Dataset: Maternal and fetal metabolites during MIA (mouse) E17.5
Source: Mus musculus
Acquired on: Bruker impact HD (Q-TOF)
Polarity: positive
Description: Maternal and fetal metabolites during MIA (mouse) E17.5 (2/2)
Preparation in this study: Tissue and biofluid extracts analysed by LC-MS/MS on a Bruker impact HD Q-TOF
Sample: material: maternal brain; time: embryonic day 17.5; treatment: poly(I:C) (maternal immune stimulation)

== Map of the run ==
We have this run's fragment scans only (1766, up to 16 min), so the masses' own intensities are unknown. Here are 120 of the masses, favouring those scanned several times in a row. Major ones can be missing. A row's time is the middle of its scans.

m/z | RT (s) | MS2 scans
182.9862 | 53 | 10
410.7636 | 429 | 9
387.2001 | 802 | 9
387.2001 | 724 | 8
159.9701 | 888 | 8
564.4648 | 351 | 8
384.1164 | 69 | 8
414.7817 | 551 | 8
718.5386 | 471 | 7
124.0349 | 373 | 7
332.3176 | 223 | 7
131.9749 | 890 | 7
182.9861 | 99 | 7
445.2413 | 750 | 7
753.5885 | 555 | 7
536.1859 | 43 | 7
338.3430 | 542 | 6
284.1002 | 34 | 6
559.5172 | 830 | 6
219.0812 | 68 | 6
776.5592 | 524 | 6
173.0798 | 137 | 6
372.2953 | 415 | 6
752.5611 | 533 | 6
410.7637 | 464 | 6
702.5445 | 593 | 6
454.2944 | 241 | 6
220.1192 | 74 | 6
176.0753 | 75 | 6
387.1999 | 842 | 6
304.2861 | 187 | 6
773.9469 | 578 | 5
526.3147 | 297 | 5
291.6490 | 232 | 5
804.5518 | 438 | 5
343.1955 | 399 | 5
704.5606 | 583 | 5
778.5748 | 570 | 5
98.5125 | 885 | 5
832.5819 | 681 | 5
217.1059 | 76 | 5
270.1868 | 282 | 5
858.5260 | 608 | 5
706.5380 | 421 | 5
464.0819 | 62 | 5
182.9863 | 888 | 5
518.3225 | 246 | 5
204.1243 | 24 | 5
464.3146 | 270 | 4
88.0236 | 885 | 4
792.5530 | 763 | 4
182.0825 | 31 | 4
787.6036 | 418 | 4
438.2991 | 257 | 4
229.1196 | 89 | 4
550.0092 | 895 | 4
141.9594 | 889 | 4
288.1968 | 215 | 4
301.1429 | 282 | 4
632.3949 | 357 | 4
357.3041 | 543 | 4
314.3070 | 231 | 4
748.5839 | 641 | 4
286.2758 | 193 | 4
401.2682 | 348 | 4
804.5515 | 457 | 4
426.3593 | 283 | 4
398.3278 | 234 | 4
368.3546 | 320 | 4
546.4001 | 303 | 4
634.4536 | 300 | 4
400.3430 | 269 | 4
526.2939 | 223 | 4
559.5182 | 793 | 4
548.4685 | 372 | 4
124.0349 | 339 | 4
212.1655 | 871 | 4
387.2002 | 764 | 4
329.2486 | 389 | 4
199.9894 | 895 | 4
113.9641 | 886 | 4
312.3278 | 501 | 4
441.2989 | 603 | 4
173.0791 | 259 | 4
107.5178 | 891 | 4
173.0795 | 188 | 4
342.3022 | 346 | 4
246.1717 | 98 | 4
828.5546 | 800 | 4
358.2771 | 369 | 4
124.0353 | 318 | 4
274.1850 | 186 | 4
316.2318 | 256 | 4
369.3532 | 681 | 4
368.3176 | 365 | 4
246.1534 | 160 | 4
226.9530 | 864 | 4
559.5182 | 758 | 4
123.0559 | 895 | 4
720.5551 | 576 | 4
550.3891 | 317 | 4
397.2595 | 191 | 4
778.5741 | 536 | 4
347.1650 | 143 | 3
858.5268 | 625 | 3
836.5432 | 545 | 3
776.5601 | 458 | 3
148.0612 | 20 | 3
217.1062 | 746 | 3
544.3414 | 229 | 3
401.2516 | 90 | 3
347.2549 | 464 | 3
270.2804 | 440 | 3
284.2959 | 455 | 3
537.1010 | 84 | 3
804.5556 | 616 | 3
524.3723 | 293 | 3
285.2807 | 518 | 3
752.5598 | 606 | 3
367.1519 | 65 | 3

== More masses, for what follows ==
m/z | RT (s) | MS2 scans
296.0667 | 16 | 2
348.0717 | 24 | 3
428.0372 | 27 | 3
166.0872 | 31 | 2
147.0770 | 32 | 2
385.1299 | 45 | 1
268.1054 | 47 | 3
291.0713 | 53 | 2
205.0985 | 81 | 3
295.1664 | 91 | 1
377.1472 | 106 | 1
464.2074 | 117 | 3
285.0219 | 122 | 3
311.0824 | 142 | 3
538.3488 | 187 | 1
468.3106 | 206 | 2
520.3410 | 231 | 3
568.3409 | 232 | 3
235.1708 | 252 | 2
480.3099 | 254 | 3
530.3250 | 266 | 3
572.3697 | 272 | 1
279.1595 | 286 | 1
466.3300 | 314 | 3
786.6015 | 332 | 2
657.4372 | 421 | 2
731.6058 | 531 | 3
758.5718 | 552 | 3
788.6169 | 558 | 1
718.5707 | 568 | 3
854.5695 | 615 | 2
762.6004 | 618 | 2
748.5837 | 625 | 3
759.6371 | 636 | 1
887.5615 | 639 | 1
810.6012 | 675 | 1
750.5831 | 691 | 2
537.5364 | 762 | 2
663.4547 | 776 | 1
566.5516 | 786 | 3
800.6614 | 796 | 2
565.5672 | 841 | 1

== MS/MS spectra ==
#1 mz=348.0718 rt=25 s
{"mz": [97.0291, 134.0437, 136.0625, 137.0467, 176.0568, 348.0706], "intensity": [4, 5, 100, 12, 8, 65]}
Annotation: adenosine 5'-monophosphate, Nc1ncnc2c1ncn2C1OC(COP(=O)(O)O)C(O)C1O or a close isomer (C10H14N5O7P, [M+H]+). Class: Purine nucleotides.
Possible structures for C10H14N5O7P [M+H]+ (probability):
  adenosine 5'-monophosphate, Nc1ncnc2c1ncn2C1OC(COP(=O)(O)O)C(O)C1O (0.38)
  2'-Adenylic acid, Nc1ncnc2c1ncn2C1OC(CO)C(O)C1OP(=O)(O)O (0.06)
  3'-AMP, Nc1ncnc2c1ncn2C1OC(CO)C(OP(=O)(O)O)C1O (0.05)
  Nc1ncnc2c1ncn2C1(O)OCC(OCP(=O)(O)O)C1O (0.04)
  7-(5-O-phosphono-ribofuranosyl)-7H-purin-2-amine, N=c1nc2ncn(C3OC(COP(=O)(O)O)C(O)C3O)c2c[nH]1 (0.04)
  not listed (0.43)
Assigned peaks:
  m/z 136.0625 C5H6N5+
  m/z 348.0706 precursor

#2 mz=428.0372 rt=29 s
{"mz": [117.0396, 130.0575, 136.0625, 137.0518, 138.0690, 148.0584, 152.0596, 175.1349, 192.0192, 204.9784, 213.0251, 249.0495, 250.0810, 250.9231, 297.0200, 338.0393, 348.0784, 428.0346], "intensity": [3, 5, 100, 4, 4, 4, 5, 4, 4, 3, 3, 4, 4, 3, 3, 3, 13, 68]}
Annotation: Likely Adenosine 5'-diphosphate, Nc1ncnc2c1ncn2C1OC(COP(=O)(O)OP(=O)(O)O)C(O)C1O or a close isomer (C10H15N5O10P2, [M+H]+). Class: Purine nucleotides. This scan alone may not settle the call.
Possible structures for C10H15N5O10P2 [M+H]+ (probability):
  Adenosine 5'-diphosphate, Nc1ncnc2c1ncn2C1OC(COP(=O)(O)OP(=O)(O)O)C(O)C1O (0.38)
  Adenosine 3',5'-diphosphate, Nc1ncnc2c1ncn2C1OC(COP(=O)(O)O)C(OP(=O)(O)O)C1O (0.10)
  Nc1ncnc2c1ncn2C1OC(COP(=O)(O)O)C(O)(P(=O)(O)O)C1O (0.04)
  N=c1ncn(P(=O)(O)O)c2c1ncn2C1OC(COP(=O)(O)O)C(O)C1O (0.04)
  adenosine-2'-5'-diphosphate, Nc1ncnc2c1ncn2C1OC(COP(=O)(O)O)C(O)C1OP(=O)(O)O (0.03)
  not listed (0.41)
Assigned peaks:
  m/z 136.0625 C5H6N5+
  m/z 428.0346 precursor

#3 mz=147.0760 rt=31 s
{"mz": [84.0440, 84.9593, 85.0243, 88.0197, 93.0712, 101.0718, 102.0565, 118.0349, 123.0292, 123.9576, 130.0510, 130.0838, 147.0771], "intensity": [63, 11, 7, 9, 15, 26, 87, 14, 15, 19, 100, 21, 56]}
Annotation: Likely Glutamine, NC(=O)CCC(N)C(=O)O (C5H10N2O3, [M+H]+). Class: Carboxylic acids and derivatives. This scan alone may not settle the call.
Possible structures for C5H10N2O3 [M+H]+ (probability):
  Glutamine, NC(=O)CCC(N)C(=O)O (0.81)
  not listed (0.19)
Assigned peaks:
  m/z 84.0440 C4H6NO+ (loss of CH5NO2)
  m/z 101.0718 C4H9N2O+ (loss of CH2O2)
  m/z 130.0510 C5H8NO3+ (loss of NH3)
  m/z 147.0771 precursor

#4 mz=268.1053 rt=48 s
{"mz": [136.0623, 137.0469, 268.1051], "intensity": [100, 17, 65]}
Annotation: Likely Adenosine, Nc1ncnc2c1ncn2C1OC(CO)C(O)C1O (C10H13N5O4, [M+H]+). Class: Purine nucleosides.
Possible structures for C10H13N5O4 [M+H]+ (probability):
  Adenosine, Nc1ncnc2c1ncn2C1OC(CO)C(O)C1O (0.84)
  not listed (0.16)
Assigned peaks:
  m/z 136.0623 C5H6N5+ protonated adenine
  m/z 137.0469 C5H5N4O+
  m/z 268.1051 precursor

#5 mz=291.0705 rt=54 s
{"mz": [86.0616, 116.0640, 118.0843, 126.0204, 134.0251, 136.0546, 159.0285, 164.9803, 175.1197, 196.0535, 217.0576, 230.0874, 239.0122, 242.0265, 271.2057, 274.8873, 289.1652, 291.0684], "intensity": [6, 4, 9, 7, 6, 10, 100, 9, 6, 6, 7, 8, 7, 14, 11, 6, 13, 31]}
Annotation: Likely Inosine, O=c1nc[nH]c2c1ncn2C1OC(CO)C(O)C1O (C10H12N4O5, [M+Na]+). Class: Purine nucleosides. This ion alone may not settle the call.
Assigned peaks:
  m/z 159.0285 C5H4N4NaO+
  m/z 291.0684 precursor

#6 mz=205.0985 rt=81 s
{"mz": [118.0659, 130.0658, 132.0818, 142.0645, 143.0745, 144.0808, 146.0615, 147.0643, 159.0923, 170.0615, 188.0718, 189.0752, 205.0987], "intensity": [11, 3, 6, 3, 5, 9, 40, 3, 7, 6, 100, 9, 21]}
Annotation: C11H12N2O2, seen as [M+H]+. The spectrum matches Tryptophan, NC(Cc1c[nH]c2ccccc12)C(=O)O (MSI level 2). The isomer O=C(O)CNCc1c[nH]c2ccccc12 fits about as well. Compound class: Indoles and derivatives.
Assigned peaks:
  m/z 118.0659 C8H8N+ (loss of C3H5NO2)
  m/z 130.0658 C9H8N+ (loss of C2H5NO2)
  m/z 132.0818 C9H10N+ (loss of C2H3NO2)
  m/z 142.0645 C10H8N+ (loss of CH5NO2)
  m/z 144.0808 C10H10N+ (loss of CH3NO2)
  m/z 159.0923 C10H11N2+ (loss of CH2O2)
  m/z 170.0615 C11H8NO+ (loss of H2O + NH3)
  m/z 188.0718 C11H10NO2+ (loss of NH3)
  m/z 205.0987 precursor

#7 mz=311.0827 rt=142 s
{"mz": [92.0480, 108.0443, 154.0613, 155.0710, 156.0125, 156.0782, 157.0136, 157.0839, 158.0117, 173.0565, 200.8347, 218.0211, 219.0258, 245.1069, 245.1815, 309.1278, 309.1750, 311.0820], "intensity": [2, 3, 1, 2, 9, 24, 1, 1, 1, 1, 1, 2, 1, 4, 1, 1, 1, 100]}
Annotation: Neutral formula C12H14N4O4S ([M+H]+); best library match Sulfadimethoxine, SMILES O=S(=O)(Nc1cc(OC)nc(OC)n1)c1ccc(N)cc1. The isomer Sulfadoxine (COc1ncnc(NS(=O)(=O)c2ccc(N)cc2)c1OC) fits about as well. Class: Benzene and substituted derivatives.
Assigned peaks:
  m/z 108.0443 C6H6NO+
  m/z 154.0613 C6H8N3O2+
  m/z 155.0710 C8H11O3+
  m/z 156.0125 C6H6NO2S+
  m/z 173.0565 C6H9N2O4+
  m/z 311.0820 precursor

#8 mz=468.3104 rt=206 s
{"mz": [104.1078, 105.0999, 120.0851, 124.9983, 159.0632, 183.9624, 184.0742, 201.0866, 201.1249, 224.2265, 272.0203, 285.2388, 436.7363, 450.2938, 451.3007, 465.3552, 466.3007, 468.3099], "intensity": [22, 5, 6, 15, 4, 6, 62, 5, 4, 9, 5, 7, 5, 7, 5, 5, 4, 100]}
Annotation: lysophosphatidylcholine; LPC 14:0; C22H46NO7P; [M+H]+.
Assigned peaks:
  m/z 104.1078 C5H14NO+
  m/z 184.0742 C5H15NO4P+
  m/z 468.3099 precursor

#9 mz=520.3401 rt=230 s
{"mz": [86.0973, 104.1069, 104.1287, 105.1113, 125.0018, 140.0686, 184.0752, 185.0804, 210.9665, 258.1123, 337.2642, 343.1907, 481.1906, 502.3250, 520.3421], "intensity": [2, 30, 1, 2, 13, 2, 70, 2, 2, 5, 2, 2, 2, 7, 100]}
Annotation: Fragments are those of a lysophosphatidylcholine. Mass fits LPC 18:2, C26H50NO7P, as [M+H]+.
Assigned peaks:
  m/z 104.1069 C5H14NO+
  m/z 184.0752 C12H10NO+
  m/z 520.3421 precursor

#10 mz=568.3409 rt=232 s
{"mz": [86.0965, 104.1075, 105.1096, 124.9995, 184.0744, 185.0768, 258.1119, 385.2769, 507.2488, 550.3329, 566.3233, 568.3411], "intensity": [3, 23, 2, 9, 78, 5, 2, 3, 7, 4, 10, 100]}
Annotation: Fragments are those of a lysophosphatidylcholine. Mass fits LPC 22:6, C30H50NO7P, as [M+H]+. Double-bond position and branching are not determined.
Assigned peaks:
  m/z 86.0965 C5H12N+
  m/z 104.1075 C5H14NO+
  m/z 124.9995 C2H6O4P+
  m/z 184.0744 C5H15NO4P+
  m/z 550.3329 C30H49NO6P+ (loss of H2O)
  m/z 568.3411 precursor

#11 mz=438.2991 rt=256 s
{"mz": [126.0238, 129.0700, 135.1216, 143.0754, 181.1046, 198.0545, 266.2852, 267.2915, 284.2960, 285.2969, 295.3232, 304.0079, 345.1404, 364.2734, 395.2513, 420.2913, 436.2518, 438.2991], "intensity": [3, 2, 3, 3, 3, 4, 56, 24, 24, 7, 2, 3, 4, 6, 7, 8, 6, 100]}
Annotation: Tentatively the lipid LPE O-16:1 (C21H44NO6P, [M+H]+).
Assigned peaks:
  m/z 129.0700 C10H9+
  m/z 266.2852 C18H36N+
  m/z 284.2960 C18H38NO+
  m/z 438.2991 precursor

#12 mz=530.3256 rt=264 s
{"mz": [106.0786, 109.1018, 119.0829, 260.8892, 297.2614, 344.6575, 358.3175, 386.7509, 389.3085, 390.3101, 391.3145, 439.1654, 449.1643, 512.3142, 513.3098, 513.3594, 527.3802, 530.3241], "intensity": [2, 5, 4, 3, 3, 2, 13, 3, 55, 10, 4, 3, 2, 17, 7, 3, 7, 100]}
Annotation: [M+H]+ of LPE 22:4, C27H48NO7P (rule-based lipid annotation).
Assigned peaks:
  m/z 109.1018 C8H13+
  m/z 512.3142 C27H47NO6P+ (loss of H2O)
  m/z 530.3241 precursor

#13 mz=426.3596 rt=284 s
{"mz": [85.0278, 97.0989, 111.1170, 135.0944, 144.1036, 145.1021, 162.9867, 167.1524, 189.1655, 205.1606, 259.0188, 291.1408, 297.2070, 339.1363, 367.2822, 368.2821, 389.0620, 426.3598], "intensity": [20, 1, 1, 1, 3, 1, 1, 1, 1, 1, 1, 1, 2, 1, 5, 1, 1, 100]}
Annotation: CAR 18:1, C25H47NO4, [M+H]+; acylcarnitine by its class-specific fragments.
Assigned peaks:
  m/z 85.0278 C4H5O2+
  m/z 111.1170 C8H15+
  m/z 145.1021 C11H13+
  m/z 297.2070 C17H29O4+
  m/z 368.2821 C21H38NO4+ (loss of C4H10)
  m/z 426.3598 precursor

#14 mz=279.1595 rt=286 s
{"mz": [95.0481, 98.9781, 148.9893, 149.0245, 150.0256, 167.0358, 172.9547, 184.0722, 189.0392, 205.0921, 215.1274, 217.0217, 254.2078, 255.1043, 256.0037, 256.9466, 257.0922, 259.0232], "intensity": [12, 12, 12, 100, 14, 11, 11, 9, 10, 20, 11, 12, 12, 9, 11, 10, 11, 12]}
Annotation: [M+H]+ of C16H22O4; a weak lead is Dibutyl phthalate, CCCCOC(=O)c1ccccc1C(=O)OCCCC or something close to it.

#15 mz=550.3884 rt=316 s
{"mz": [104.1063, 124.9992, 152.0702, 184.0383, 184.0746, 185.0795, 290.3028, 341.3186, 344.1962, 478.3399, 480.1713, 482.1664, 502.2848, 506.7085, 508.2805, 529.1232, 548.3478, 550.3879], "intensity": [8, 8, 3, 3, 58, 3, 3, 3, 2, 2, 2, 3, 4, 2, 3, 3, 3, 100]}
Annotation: lysophosphatidylcholine; LPC 20:1; C28H56NO7P; [M+H]+.
Assigned peaks:
  m/z 104.1063 C5H14NO+
  m/z 124.9992 C2H6O4P+
  m/z 152.0702 C8H10NO2+
  m/z 184.0383 C4H11NO5P+
  m/z 184.0746 C5H15NO4P+
  m/z 550.3879 precursor

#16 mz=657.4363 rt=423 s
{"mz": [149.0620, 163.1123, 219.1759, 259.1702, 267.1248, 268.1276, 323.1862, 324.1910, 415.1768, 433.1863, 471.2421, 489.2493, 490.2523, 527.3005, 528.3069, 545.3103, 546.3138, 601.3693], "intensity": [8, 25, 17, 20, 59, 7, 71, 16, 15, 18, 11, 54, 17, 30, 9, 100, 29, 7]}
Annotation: [M+H]+ of C39H60O8; a weak lead is CC(C)(C)c1cc(CCC(=O)OCC(CO)(CO)COC(=O)CCc2cc(C(C)(C)C)c(O)c(C(C)(C)C)c2)cc(C(C)(C)C)c1O or something close to it. Class: Benzene and substituted derivatives.
Possible structures for C39H60O8 [M+H]+ (probability):
  CC(C)(C)c1cc(CCC(=O)OCC(CO)(CO)COC(=O)CCc2cc(C(C)(C)C)c(O)c(C(C)(C)C)c2)cc(C(C)(C)C)c1O (0.36)
  CC(C)(C)c1cc(CCC(=O)OCC(C)(COC(=O)CCc2cc(C(C)(C)C)c(O)c(C(C)(C)C)c2)C(O)O)cc(C(C)(C)C)c1O (0.04)
  not listed (0.60)
Assigned peaks:
  m/z 163.1123 C11H15O+
  m/z 219.1759 C15H23O+
  m/z 259.1702 C17H23O2+
  m/z 267.1248 C14H19O5+
  m/z 323.1862 C18H27O5+
  m/z 415.1768 C23H27O7+
  m/z 433.1863 C23H29O8+
  m/z 489.2493 C27H37O8+
  m/z 527.3005 C31H43O7+
  m/z 545.3103 C31H45O8+

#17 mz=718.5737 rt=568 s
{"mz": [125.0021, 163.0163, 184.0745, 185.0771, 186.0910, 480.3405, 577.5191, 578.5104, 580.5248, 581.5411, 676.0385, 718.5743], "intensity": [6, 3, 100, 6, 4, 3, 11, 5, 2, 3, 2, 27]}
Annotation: [M+H]+ of PC O-32:1, C40H80NO7P (rule-based lipid annotation).
Assigned peaks:
  m/z 184.0745 C5H15NO4P+
  m/z 577.5191 C37H69O4+
  m/z 718.5743 precursor

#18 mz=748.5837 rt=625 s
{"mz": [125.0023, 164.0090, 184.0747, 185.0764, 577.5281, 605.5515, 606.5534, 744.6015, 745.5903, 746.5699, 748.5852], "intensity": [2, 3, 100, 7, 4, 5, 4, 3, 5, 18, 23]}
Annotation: Level 3: PC 33:0 | C41H82NO8P | [M+H]+.
Assigned peaks:
  m/z 184.0747 C5H15NO4P+
  m/z 605.5515 C39H73O4+
  m/z 748.5852 precursor

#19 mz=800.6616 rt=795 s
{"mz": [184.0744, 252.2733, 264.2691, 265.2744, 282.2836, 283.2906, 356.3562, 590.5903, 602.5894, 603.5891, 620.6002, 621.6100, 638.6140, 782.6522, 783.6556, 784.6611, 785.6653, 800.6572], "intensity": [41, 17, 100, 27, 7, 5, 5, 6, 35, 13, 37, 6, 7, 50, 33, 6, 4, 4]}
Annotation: C46H89NO9, [M+H]+: HexCer 40:1;O3 or an isomer (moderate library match). Only the total of carbons and double bonds is known. Belongs to hexosylceramide.
Assigned peaks:
  m/z 264.2691 C18H34N+
  m/z 590.5903 C39H76NO2+
  m/z 620.6002 C40H78NO3+
  m/z 800.6572 precursor

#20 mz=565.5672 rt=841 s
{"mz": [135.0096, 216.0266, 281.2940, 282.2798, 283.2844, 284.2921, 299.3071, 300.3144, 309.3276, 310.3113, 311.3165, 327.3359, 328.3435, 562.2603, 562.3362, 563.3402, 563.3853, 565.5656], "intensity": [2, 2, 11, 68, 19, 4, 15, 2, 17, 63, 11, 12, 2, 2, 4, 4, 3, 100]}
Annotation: [M+H]+ of C36H72N2O2; a weak lead is N-[2-(hexadecanoylamino)ethyl]octadecanamide, CCCCCCCCCCCCCCCCCC(=O)NCCNC(=O)CCCCCCCCCCCCCCC or something close to it.
Possible structures for C36H72N2O2 [M+H]+ (probability):
  N-[2-(hexadecanoylamino)ethyl]octadecanamide, CCCCCCCCCCCCCCCCCC(=O)NCCNC(=O)CCCCCCCCCCCCCCC (0.43)
  not listed (0.57)
Assigned peaks:
  m/z 281.2940 C18H37N2+
  m/z 282.2798 C18H36NO+
  m/z 299.3071 C18H39N2O+
  m/z 309.3276 C20H41N2+
  m/z 310.3113 C20H40NO+
  m/z 327.3359 C20H43N2O+
  m/z 565.5656 precursor

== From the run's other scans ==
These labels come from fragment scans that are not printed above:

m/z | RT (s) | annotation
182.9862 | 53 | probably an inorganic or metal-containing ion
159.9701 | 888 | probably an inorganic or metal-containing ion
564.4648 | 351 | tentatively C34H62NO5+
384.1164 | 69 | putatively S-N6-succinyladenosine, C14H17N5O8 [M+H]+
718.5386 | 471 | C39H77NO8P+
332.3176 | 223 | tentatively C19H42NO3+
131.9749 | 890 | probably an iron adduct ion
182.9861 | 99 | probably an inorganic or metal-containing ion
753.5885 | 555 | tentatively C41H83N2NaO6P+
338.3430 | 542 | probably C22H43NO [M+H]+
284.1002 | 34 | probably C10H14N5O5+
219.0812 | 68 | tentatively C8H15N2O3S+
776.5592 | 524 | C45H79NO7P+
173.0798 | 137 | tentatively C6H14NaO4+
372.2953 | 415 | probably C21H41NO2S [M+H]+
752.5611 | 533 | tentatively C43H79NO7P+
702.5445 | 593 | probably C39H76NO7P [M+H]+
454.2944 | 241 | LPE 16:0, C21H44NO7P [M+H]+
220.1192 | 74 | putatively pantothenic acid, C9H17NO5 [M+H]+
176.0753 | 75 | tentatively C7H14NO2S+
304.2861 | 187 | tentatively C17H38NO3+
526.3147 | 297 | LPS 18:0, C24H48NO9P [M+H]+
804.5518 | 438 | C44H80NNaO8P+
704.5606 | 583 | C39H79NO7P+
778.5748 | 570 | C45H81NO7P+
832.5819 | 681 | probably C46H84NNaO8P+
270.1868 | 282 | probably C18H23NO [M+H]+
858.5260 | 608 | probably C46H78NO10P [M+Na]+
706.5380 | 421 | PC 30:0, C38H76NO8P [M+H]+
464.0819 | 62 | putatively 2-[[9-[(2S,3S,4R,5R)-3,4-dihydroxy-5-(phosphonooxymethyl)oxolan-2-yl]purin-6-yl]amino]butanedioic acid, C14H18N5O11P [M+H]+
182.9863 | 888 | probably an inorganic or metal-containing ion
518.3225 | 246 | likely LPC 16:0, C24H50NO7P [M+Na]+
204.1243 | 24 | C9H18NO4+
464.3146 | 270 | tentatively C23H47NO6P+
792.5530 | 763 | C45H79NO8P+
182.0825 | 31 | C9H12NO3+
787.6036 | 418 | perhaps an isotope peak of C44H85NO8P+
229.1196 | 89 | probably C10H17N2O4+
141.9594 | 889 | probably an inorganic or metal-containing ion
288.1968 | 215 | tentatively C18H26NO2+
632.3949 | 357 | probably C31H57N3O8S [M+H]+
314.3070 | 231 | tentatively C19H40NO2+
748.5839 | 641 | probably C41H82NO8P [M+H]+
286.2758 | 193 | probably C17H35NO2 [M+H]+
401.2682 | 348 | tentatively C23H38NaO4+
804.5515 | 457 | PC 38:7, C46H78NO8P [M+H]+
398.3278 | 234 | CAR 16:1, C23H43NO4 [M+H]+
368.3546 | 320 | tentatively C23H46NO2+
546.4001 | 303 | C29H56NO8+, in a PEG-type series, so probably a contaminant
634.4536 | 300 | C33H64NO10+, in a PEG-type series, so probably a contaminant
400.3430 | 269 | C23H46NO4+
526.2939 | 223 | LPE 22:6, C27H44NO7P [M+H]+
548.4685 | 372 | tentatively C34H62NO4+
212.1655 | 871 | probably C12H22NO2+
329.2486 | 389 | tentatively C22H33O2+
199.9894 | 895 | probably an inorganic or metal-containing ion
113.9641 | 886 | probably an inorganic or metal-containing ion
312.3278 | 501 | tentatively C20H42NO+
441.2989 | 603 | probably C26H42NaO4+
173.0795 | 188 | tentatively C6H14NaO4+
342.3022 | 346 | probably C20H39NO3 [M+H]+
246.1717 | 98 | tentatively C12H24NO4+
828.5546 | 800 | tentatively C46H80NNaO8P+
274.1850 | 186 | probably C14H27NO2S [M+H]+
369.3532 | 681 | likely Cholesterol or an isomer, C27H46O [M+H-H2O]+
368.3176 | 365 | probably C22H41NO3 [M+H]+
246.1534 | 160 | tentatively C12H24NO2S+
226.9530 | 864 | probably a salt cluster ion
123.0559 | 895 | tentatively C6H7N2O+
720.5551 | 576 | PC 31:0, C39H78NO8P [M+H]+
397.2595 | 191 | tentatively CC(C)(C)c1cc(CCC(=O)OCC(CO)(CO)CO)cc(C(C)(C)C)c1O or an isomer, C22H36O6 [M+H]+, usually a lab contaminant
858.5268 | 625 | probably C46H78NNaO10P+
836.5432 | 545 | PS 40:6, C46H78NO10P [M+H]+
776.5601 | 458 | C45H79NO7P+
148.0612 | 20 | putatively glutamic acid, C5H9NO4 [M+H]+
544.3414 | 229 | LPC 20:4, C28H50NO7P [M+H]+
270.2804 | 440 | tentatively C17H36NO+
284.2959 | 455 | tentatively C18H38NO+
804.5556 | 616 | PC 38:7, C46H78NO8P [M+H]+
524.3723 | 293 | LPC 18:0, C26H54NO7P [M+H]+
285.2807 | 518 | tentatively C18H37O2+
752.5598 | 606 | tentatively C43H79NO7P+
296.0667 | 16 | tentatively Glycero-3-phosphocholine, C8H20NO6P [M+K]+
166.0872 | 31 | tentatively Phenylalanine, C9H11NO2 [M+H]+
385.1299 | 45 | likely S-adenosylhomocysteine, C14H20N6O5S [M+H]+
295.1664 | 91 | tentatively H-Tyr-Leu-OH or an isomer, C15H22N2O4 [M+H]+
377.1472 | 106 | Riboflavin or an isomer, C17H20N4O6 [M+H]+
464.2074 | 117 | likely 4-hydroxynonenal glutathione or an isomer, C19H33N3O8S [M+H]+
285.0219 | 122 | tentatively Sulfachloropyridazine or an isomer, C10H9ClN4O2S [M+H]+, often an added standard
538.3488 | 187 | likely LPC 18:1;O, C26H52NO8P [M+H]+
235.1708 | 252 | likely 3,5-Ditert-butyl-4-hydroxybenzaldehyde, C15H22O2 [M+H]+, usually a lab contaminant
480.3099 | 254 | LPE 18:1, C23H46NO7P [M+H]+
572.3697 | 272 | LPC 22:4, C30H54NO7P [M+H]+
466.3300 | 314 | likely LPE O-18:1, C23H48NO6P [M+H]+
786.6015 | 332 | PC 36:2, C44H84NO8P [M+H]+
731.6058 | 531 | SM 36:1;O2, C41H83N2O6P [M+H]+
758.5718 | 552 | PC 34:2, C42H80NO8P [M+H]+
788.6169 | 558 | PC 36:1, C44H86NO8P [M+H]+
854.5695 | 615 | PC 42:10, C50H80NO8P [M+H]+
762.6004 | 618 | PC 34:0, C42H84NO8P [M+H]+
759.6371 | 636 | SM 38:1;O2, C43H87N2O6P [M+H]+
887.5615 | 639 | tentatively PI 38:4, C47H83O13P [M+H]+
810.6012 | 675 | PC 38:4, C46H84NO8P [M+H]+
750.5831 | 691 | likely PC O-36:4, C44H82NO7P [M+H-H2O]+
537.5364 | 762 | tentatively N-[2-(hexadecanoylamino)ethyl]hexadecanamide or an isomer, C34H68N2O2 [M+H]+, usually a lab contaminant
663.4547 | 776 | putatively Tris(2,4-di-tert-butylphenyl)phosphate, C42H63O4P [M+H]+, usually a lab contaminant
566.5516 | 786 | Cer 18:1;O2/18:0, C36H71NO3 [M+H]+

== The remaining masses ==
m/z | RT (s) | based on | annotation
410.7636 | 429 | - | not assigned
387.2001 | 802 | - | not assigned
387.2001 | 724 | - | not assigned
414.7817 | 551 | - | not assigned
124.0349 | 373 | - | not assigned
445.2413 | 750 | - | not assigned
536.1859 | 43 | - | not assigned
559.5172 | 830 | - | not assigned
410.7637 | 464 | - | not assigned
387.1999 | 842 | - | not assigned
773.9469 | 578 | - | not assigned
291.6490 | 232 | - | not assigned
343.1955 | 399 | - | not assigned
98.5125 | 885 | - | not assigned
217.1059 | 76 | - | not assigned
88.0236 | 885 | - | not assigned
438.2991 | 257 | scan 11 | tentatively LPE O-16:1, C21H44NO6P [M+H]+
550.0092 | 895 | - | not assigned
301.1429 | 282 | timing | probably [M+Na]+ of the molecule that gives 279.1595 (tentatively Dibutyl phthalate or an isomer), usually a lab contaminant
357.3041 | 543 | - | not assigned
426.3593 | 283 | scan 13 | CAR 18:1, C25H47NO4 [M+H]+
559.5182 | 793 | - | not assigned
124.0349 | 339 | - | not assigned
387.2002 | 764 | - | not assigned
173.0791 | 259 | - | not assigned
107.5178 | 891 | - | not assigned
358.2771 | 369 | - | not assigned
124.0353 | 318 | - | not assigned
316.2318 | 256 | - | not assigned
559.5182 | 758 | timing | probably [M+Na]+ of the molecule that gives 537.5364 (tentatively N-[2-(hexadecanoylamino)ethyl]hexadecanamide or an isomer), usually a lab contaminant
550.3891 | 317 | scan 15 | LPC 20:1, C28H56NO7P [M+H]+
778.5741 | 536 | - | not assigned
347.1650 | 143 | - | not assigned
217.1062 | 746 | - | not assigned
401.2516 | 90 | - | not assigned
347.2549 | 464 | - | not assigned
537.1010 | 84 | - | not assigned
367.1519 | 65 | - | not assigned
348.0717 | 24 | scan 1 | adenosine 5'-monophosphate or an isomer, C10H14N5O7P [M+H]+
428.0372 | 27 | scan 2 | likely Adenosine 5'-diphosphate or an isomer, C10H15N5O10P2 [M+H]+
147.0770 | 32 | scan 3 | likely Glutamine, C5H10N2O3 [M+H]+
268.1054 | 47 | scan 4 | likely Adenosine, C10H13N5O4 [M+H]+
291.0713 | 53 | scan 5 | likely Inosine, C10H12N4O5 [M+Na]+
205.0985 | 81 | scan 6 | putatively Tryptophan or an isomer, C11H12N2O2 [M+H]+
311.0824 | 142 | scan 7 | putatively Sulfadimethoxine or an isomer, C12H14N4O4S [M+H]+, often an added standard
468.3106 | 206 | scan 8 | LPC 14:0, C22H46NO7P [M+H]+
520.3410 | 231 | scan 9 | LPC 18:2, C26H50NO7P [M+H]+
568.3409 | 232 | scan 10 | LPC 22:6, C30H50NO7P [M+H]+
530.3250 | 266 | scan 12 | LPE 22:4, C27H48NO7P [M+H]+
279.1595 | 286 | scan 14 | tentatively Dibutyl phthalate or an isomer, C16H22O4 [M+H]+, usually a lab contaminant
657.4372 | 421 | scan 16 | tentatively CC(C)(C)c1cc(CCC(=O)OCC(CO)(CO)COC(=O)CCc2cc(C(C)(C)C)c(O)c(C(C)(C)C)c2)cc(C(C)(C)C)c1O or an isomer, C39H60O8 [M+H]+, usually a lab contaminant
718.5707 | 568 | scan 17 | PC O-32:1, C40H80NO7P [M+H]+
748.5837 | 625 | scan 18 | PC 33:0, C41H82NO8P [M+H]+
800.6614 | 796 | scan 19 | tentatively HexCer 40:1;O3 or an isomer, C46H89NO9 [M+H]+
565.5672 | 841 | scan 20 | tentatively N-[2-(hexadecanoylamino)ethyl]octadecanamide or an isomer, C36H72N2O2 [M+H]+, usually a lab contaminant

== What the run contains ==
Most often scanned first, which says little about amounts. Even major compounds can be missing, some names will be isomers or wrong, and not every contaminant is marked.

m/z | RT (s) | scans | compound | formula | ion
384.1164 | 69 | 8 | putatively S-N6-succinyladenosine | C14H17N5O8 | [M+H]+
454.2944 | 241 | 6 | LPE 16:0 | C21H44NO7P | [M+H]+
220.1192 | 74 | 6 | putatively pantothenic acid | C9H17NO5 | [M+H]+
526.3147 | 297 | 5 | LPS 18:0 | C24H48NO9P | [M+H]+
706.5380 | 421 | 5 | PC 30:0 | C38H76NO8P | [M+H]+
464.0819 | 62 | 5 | putatively 2-[[9-[(2S,3S,4R,5R)-3,4-dihydroxy-5-(phosphonooxymethyl)oxolan-2-yl]purin-6-yl]amino]butanedioic acid | C14H18N5O11P | [M+H]+
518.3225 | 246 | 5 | likely LPC 16:0 | C24H50NO7P | [M+Na]+
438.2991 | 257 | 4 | tentatively LPE O-16:1 | C21H44NO6P | [M+H]+
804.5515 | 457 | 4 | PC 38:7 | C46H78NO8P | [M+H]+
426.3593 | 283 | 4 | CAR 18:1 | C25H47NO4 | [M+H]+
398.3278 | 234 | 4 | CAR 16:1 | C23H43NO4 | [M+H]+
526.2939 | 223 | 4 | LPE 22:6 | C27H44NO7P | [M+H]+
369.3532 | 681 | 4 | likely Cholesterol or an isomer | C27H46O | [M+H-H2O]+
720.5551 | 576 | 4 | PC 31:0 | C39H78NO8P | [M+H]+
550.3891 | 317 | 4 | LPC 20:1 | C28H56NO7P | [M+H]+
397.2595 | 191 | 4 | tentatively CC(C)(C)c1cc(CCC(=O)OCC(CO)(CO)CO)cc(C(C)(C)C)c1O or an isomer, usually a lab contaminant | C22H36O6 | [M+H]+
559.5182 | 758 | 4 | tentatively N-[2-(hexadecanoylamino)ethyl]hexadecanamide or an isomer, usually a lab contaminant | C34H68N2O2 | probably [M+Na]+
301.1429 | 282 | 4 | tentatively Dibutyl phthalate or an isomer, usually a lab contaminant | C16H22O4 | probably [M+Na]+
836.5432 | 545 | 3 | PS 40:6 | C46H78NO10P | [M+H]+
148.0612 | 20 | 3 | putatively glutamic acid | C5H9NO4 | [M+H]+
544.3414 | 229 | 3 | LPC 20:4 | C28H50NO7P | [M+H]+
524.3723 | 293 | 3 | LPC 18:0 | C26H54NO7P | [M+H]+
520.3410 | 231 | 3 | LPC 18:2 | C26H50NO7P | [M+H]+
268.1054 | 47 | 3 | likely Adenosine | C10H13N5O4 | [M+H]+
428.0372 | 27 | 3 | likely Adenosine 5'-diphosphate or an isomer | C10H15N5O10P2 | [M+H]+
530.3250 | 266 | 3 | LPE 22:4 | C27H48NO7P | [M+H]+
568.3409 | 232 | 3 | LPC 22:6 | C30H50NO7P | [M+H]+
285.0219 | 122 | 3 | tentatively Sulfachloropyridazine or an isomer, often an added standard | C10H9ClN4O2S | [M+H]+
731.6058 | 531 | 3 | SM 36:1;O2 | C41H83N2O6P | [M+H]+
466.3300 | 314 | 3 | likely LPE O-18:1 | C23H48NO6P | [M+H]+
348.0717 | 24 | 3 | adenosine 5'-monophosphate or an isomer | C10H14N5O7P | [M+H]+
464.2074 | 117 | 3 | likely 4-hydroxynonenal glutathione or an isomer | C19H33N3O8S | [M+H]+
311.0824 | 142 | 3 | putatively Sulfadimethoxine or an isomer, often an added standard | C12H14N4O4S | [M+H]+
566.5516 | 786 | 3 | Cer 18:1;O2/18:0 | C36H71NO3 | [M+H]+
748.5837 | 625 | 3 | PC 33:0 | C41H82NO8P | [M+H]+
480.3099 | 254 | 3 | LPE 18:1 | C23H46NO7P | [M+H]+
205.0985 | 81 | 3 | putatively Tryptophan or an isomer | C11H12N2O2 | [M+H]+
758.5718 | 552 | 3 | PC 34:2 | C42H80NO8P | [M+H]+
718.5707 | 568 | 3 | PC O-32:1 | C40H80NO7P | [M+H]+
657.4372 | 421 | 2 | tentatively CC(C)(C)c1cc(CCC(=O)OCC(CO)(CO)COC(=O)CCc2cc(C(C)(C)C)c(O)c(C(C)(C)C)c2)cc(C(C)(C)C)c1O or an isomer, usually a lab contaminant | C39H60O8 | [M+H]+
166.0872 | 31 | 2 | tentatively Phenylalanine | C9H11NO2 | [M+H]+
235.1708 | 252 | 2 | likely 3,5-Ditert-butyl-4-hydroxybenzaldehyde, usually a lab contaminant | C15H22O2 | [M+H]+
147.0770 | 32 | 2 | likely Glutamine | C5H10N2O3 | [M+H]+
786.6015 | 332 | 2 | PC 36:2 | C44H84NO8P | [M+H]+
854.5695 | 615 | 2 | PC 42:10 | C50H80NO8P | [M+H]+
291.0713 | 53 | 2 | likely Inosine | C10H12N4O5 | [M+Na]+
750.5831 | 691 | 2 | likely PC O-36:4 | C44H82NO7P | [M+H-H2O]+
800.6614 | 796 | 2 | tentatively HexCer 40:1;O3 or an isomer | C46H89NO9 | [M+H]+
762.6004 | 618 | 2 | PC 34:0 | C42H84NO8P | [M+H]+
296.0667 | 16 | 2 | tentatively Glycero-3-phosphocholine | C8H20NO6P | [M+K]+
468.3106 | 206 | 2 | LPC 14:0 | C22H46NO7P | [M+H]+
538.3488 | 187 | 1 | likely LPC 18:1;O | C26H52NO8P | [M+H]+
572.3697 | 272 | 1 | LPC 22:4 | C30H54NO7P | [M+H]+
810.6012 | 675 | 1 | PC 38:4 | C46H84NO8P | [M+H]+
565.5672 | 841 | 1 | tentatively N-[2-(hexadecanoylamino)ethyl]octadecanamide or an isomer, usually a lab contaminant | C36H72N2O2 | [M+H]+
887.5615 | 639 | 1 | tentatively PI 38:4 | C47H83O13P | [M+H]+
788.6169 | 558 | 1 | PC 36:1 | C44H86NO8P | [M+H]+
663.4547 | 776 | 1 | putatively Tris(2,4-di-tert-butylphenyl)phosphate, usually a lab contaminant | C42H63O4P | [M+H]+
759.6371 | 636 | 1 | SM 38:1;O2 | C43H87N2O6P | [M+H]+
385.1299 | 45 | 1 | likely S-adenosylhomocysteine | C14H20N6O5S | [M+H]+
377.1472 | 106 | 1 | Riboflavin or an isomer | C17H20N4O6 | [M+H]+
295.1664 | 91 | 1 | tentatively H-Tyr-Leu-OH or an isomer | C15H22N2O4 | [M+H]+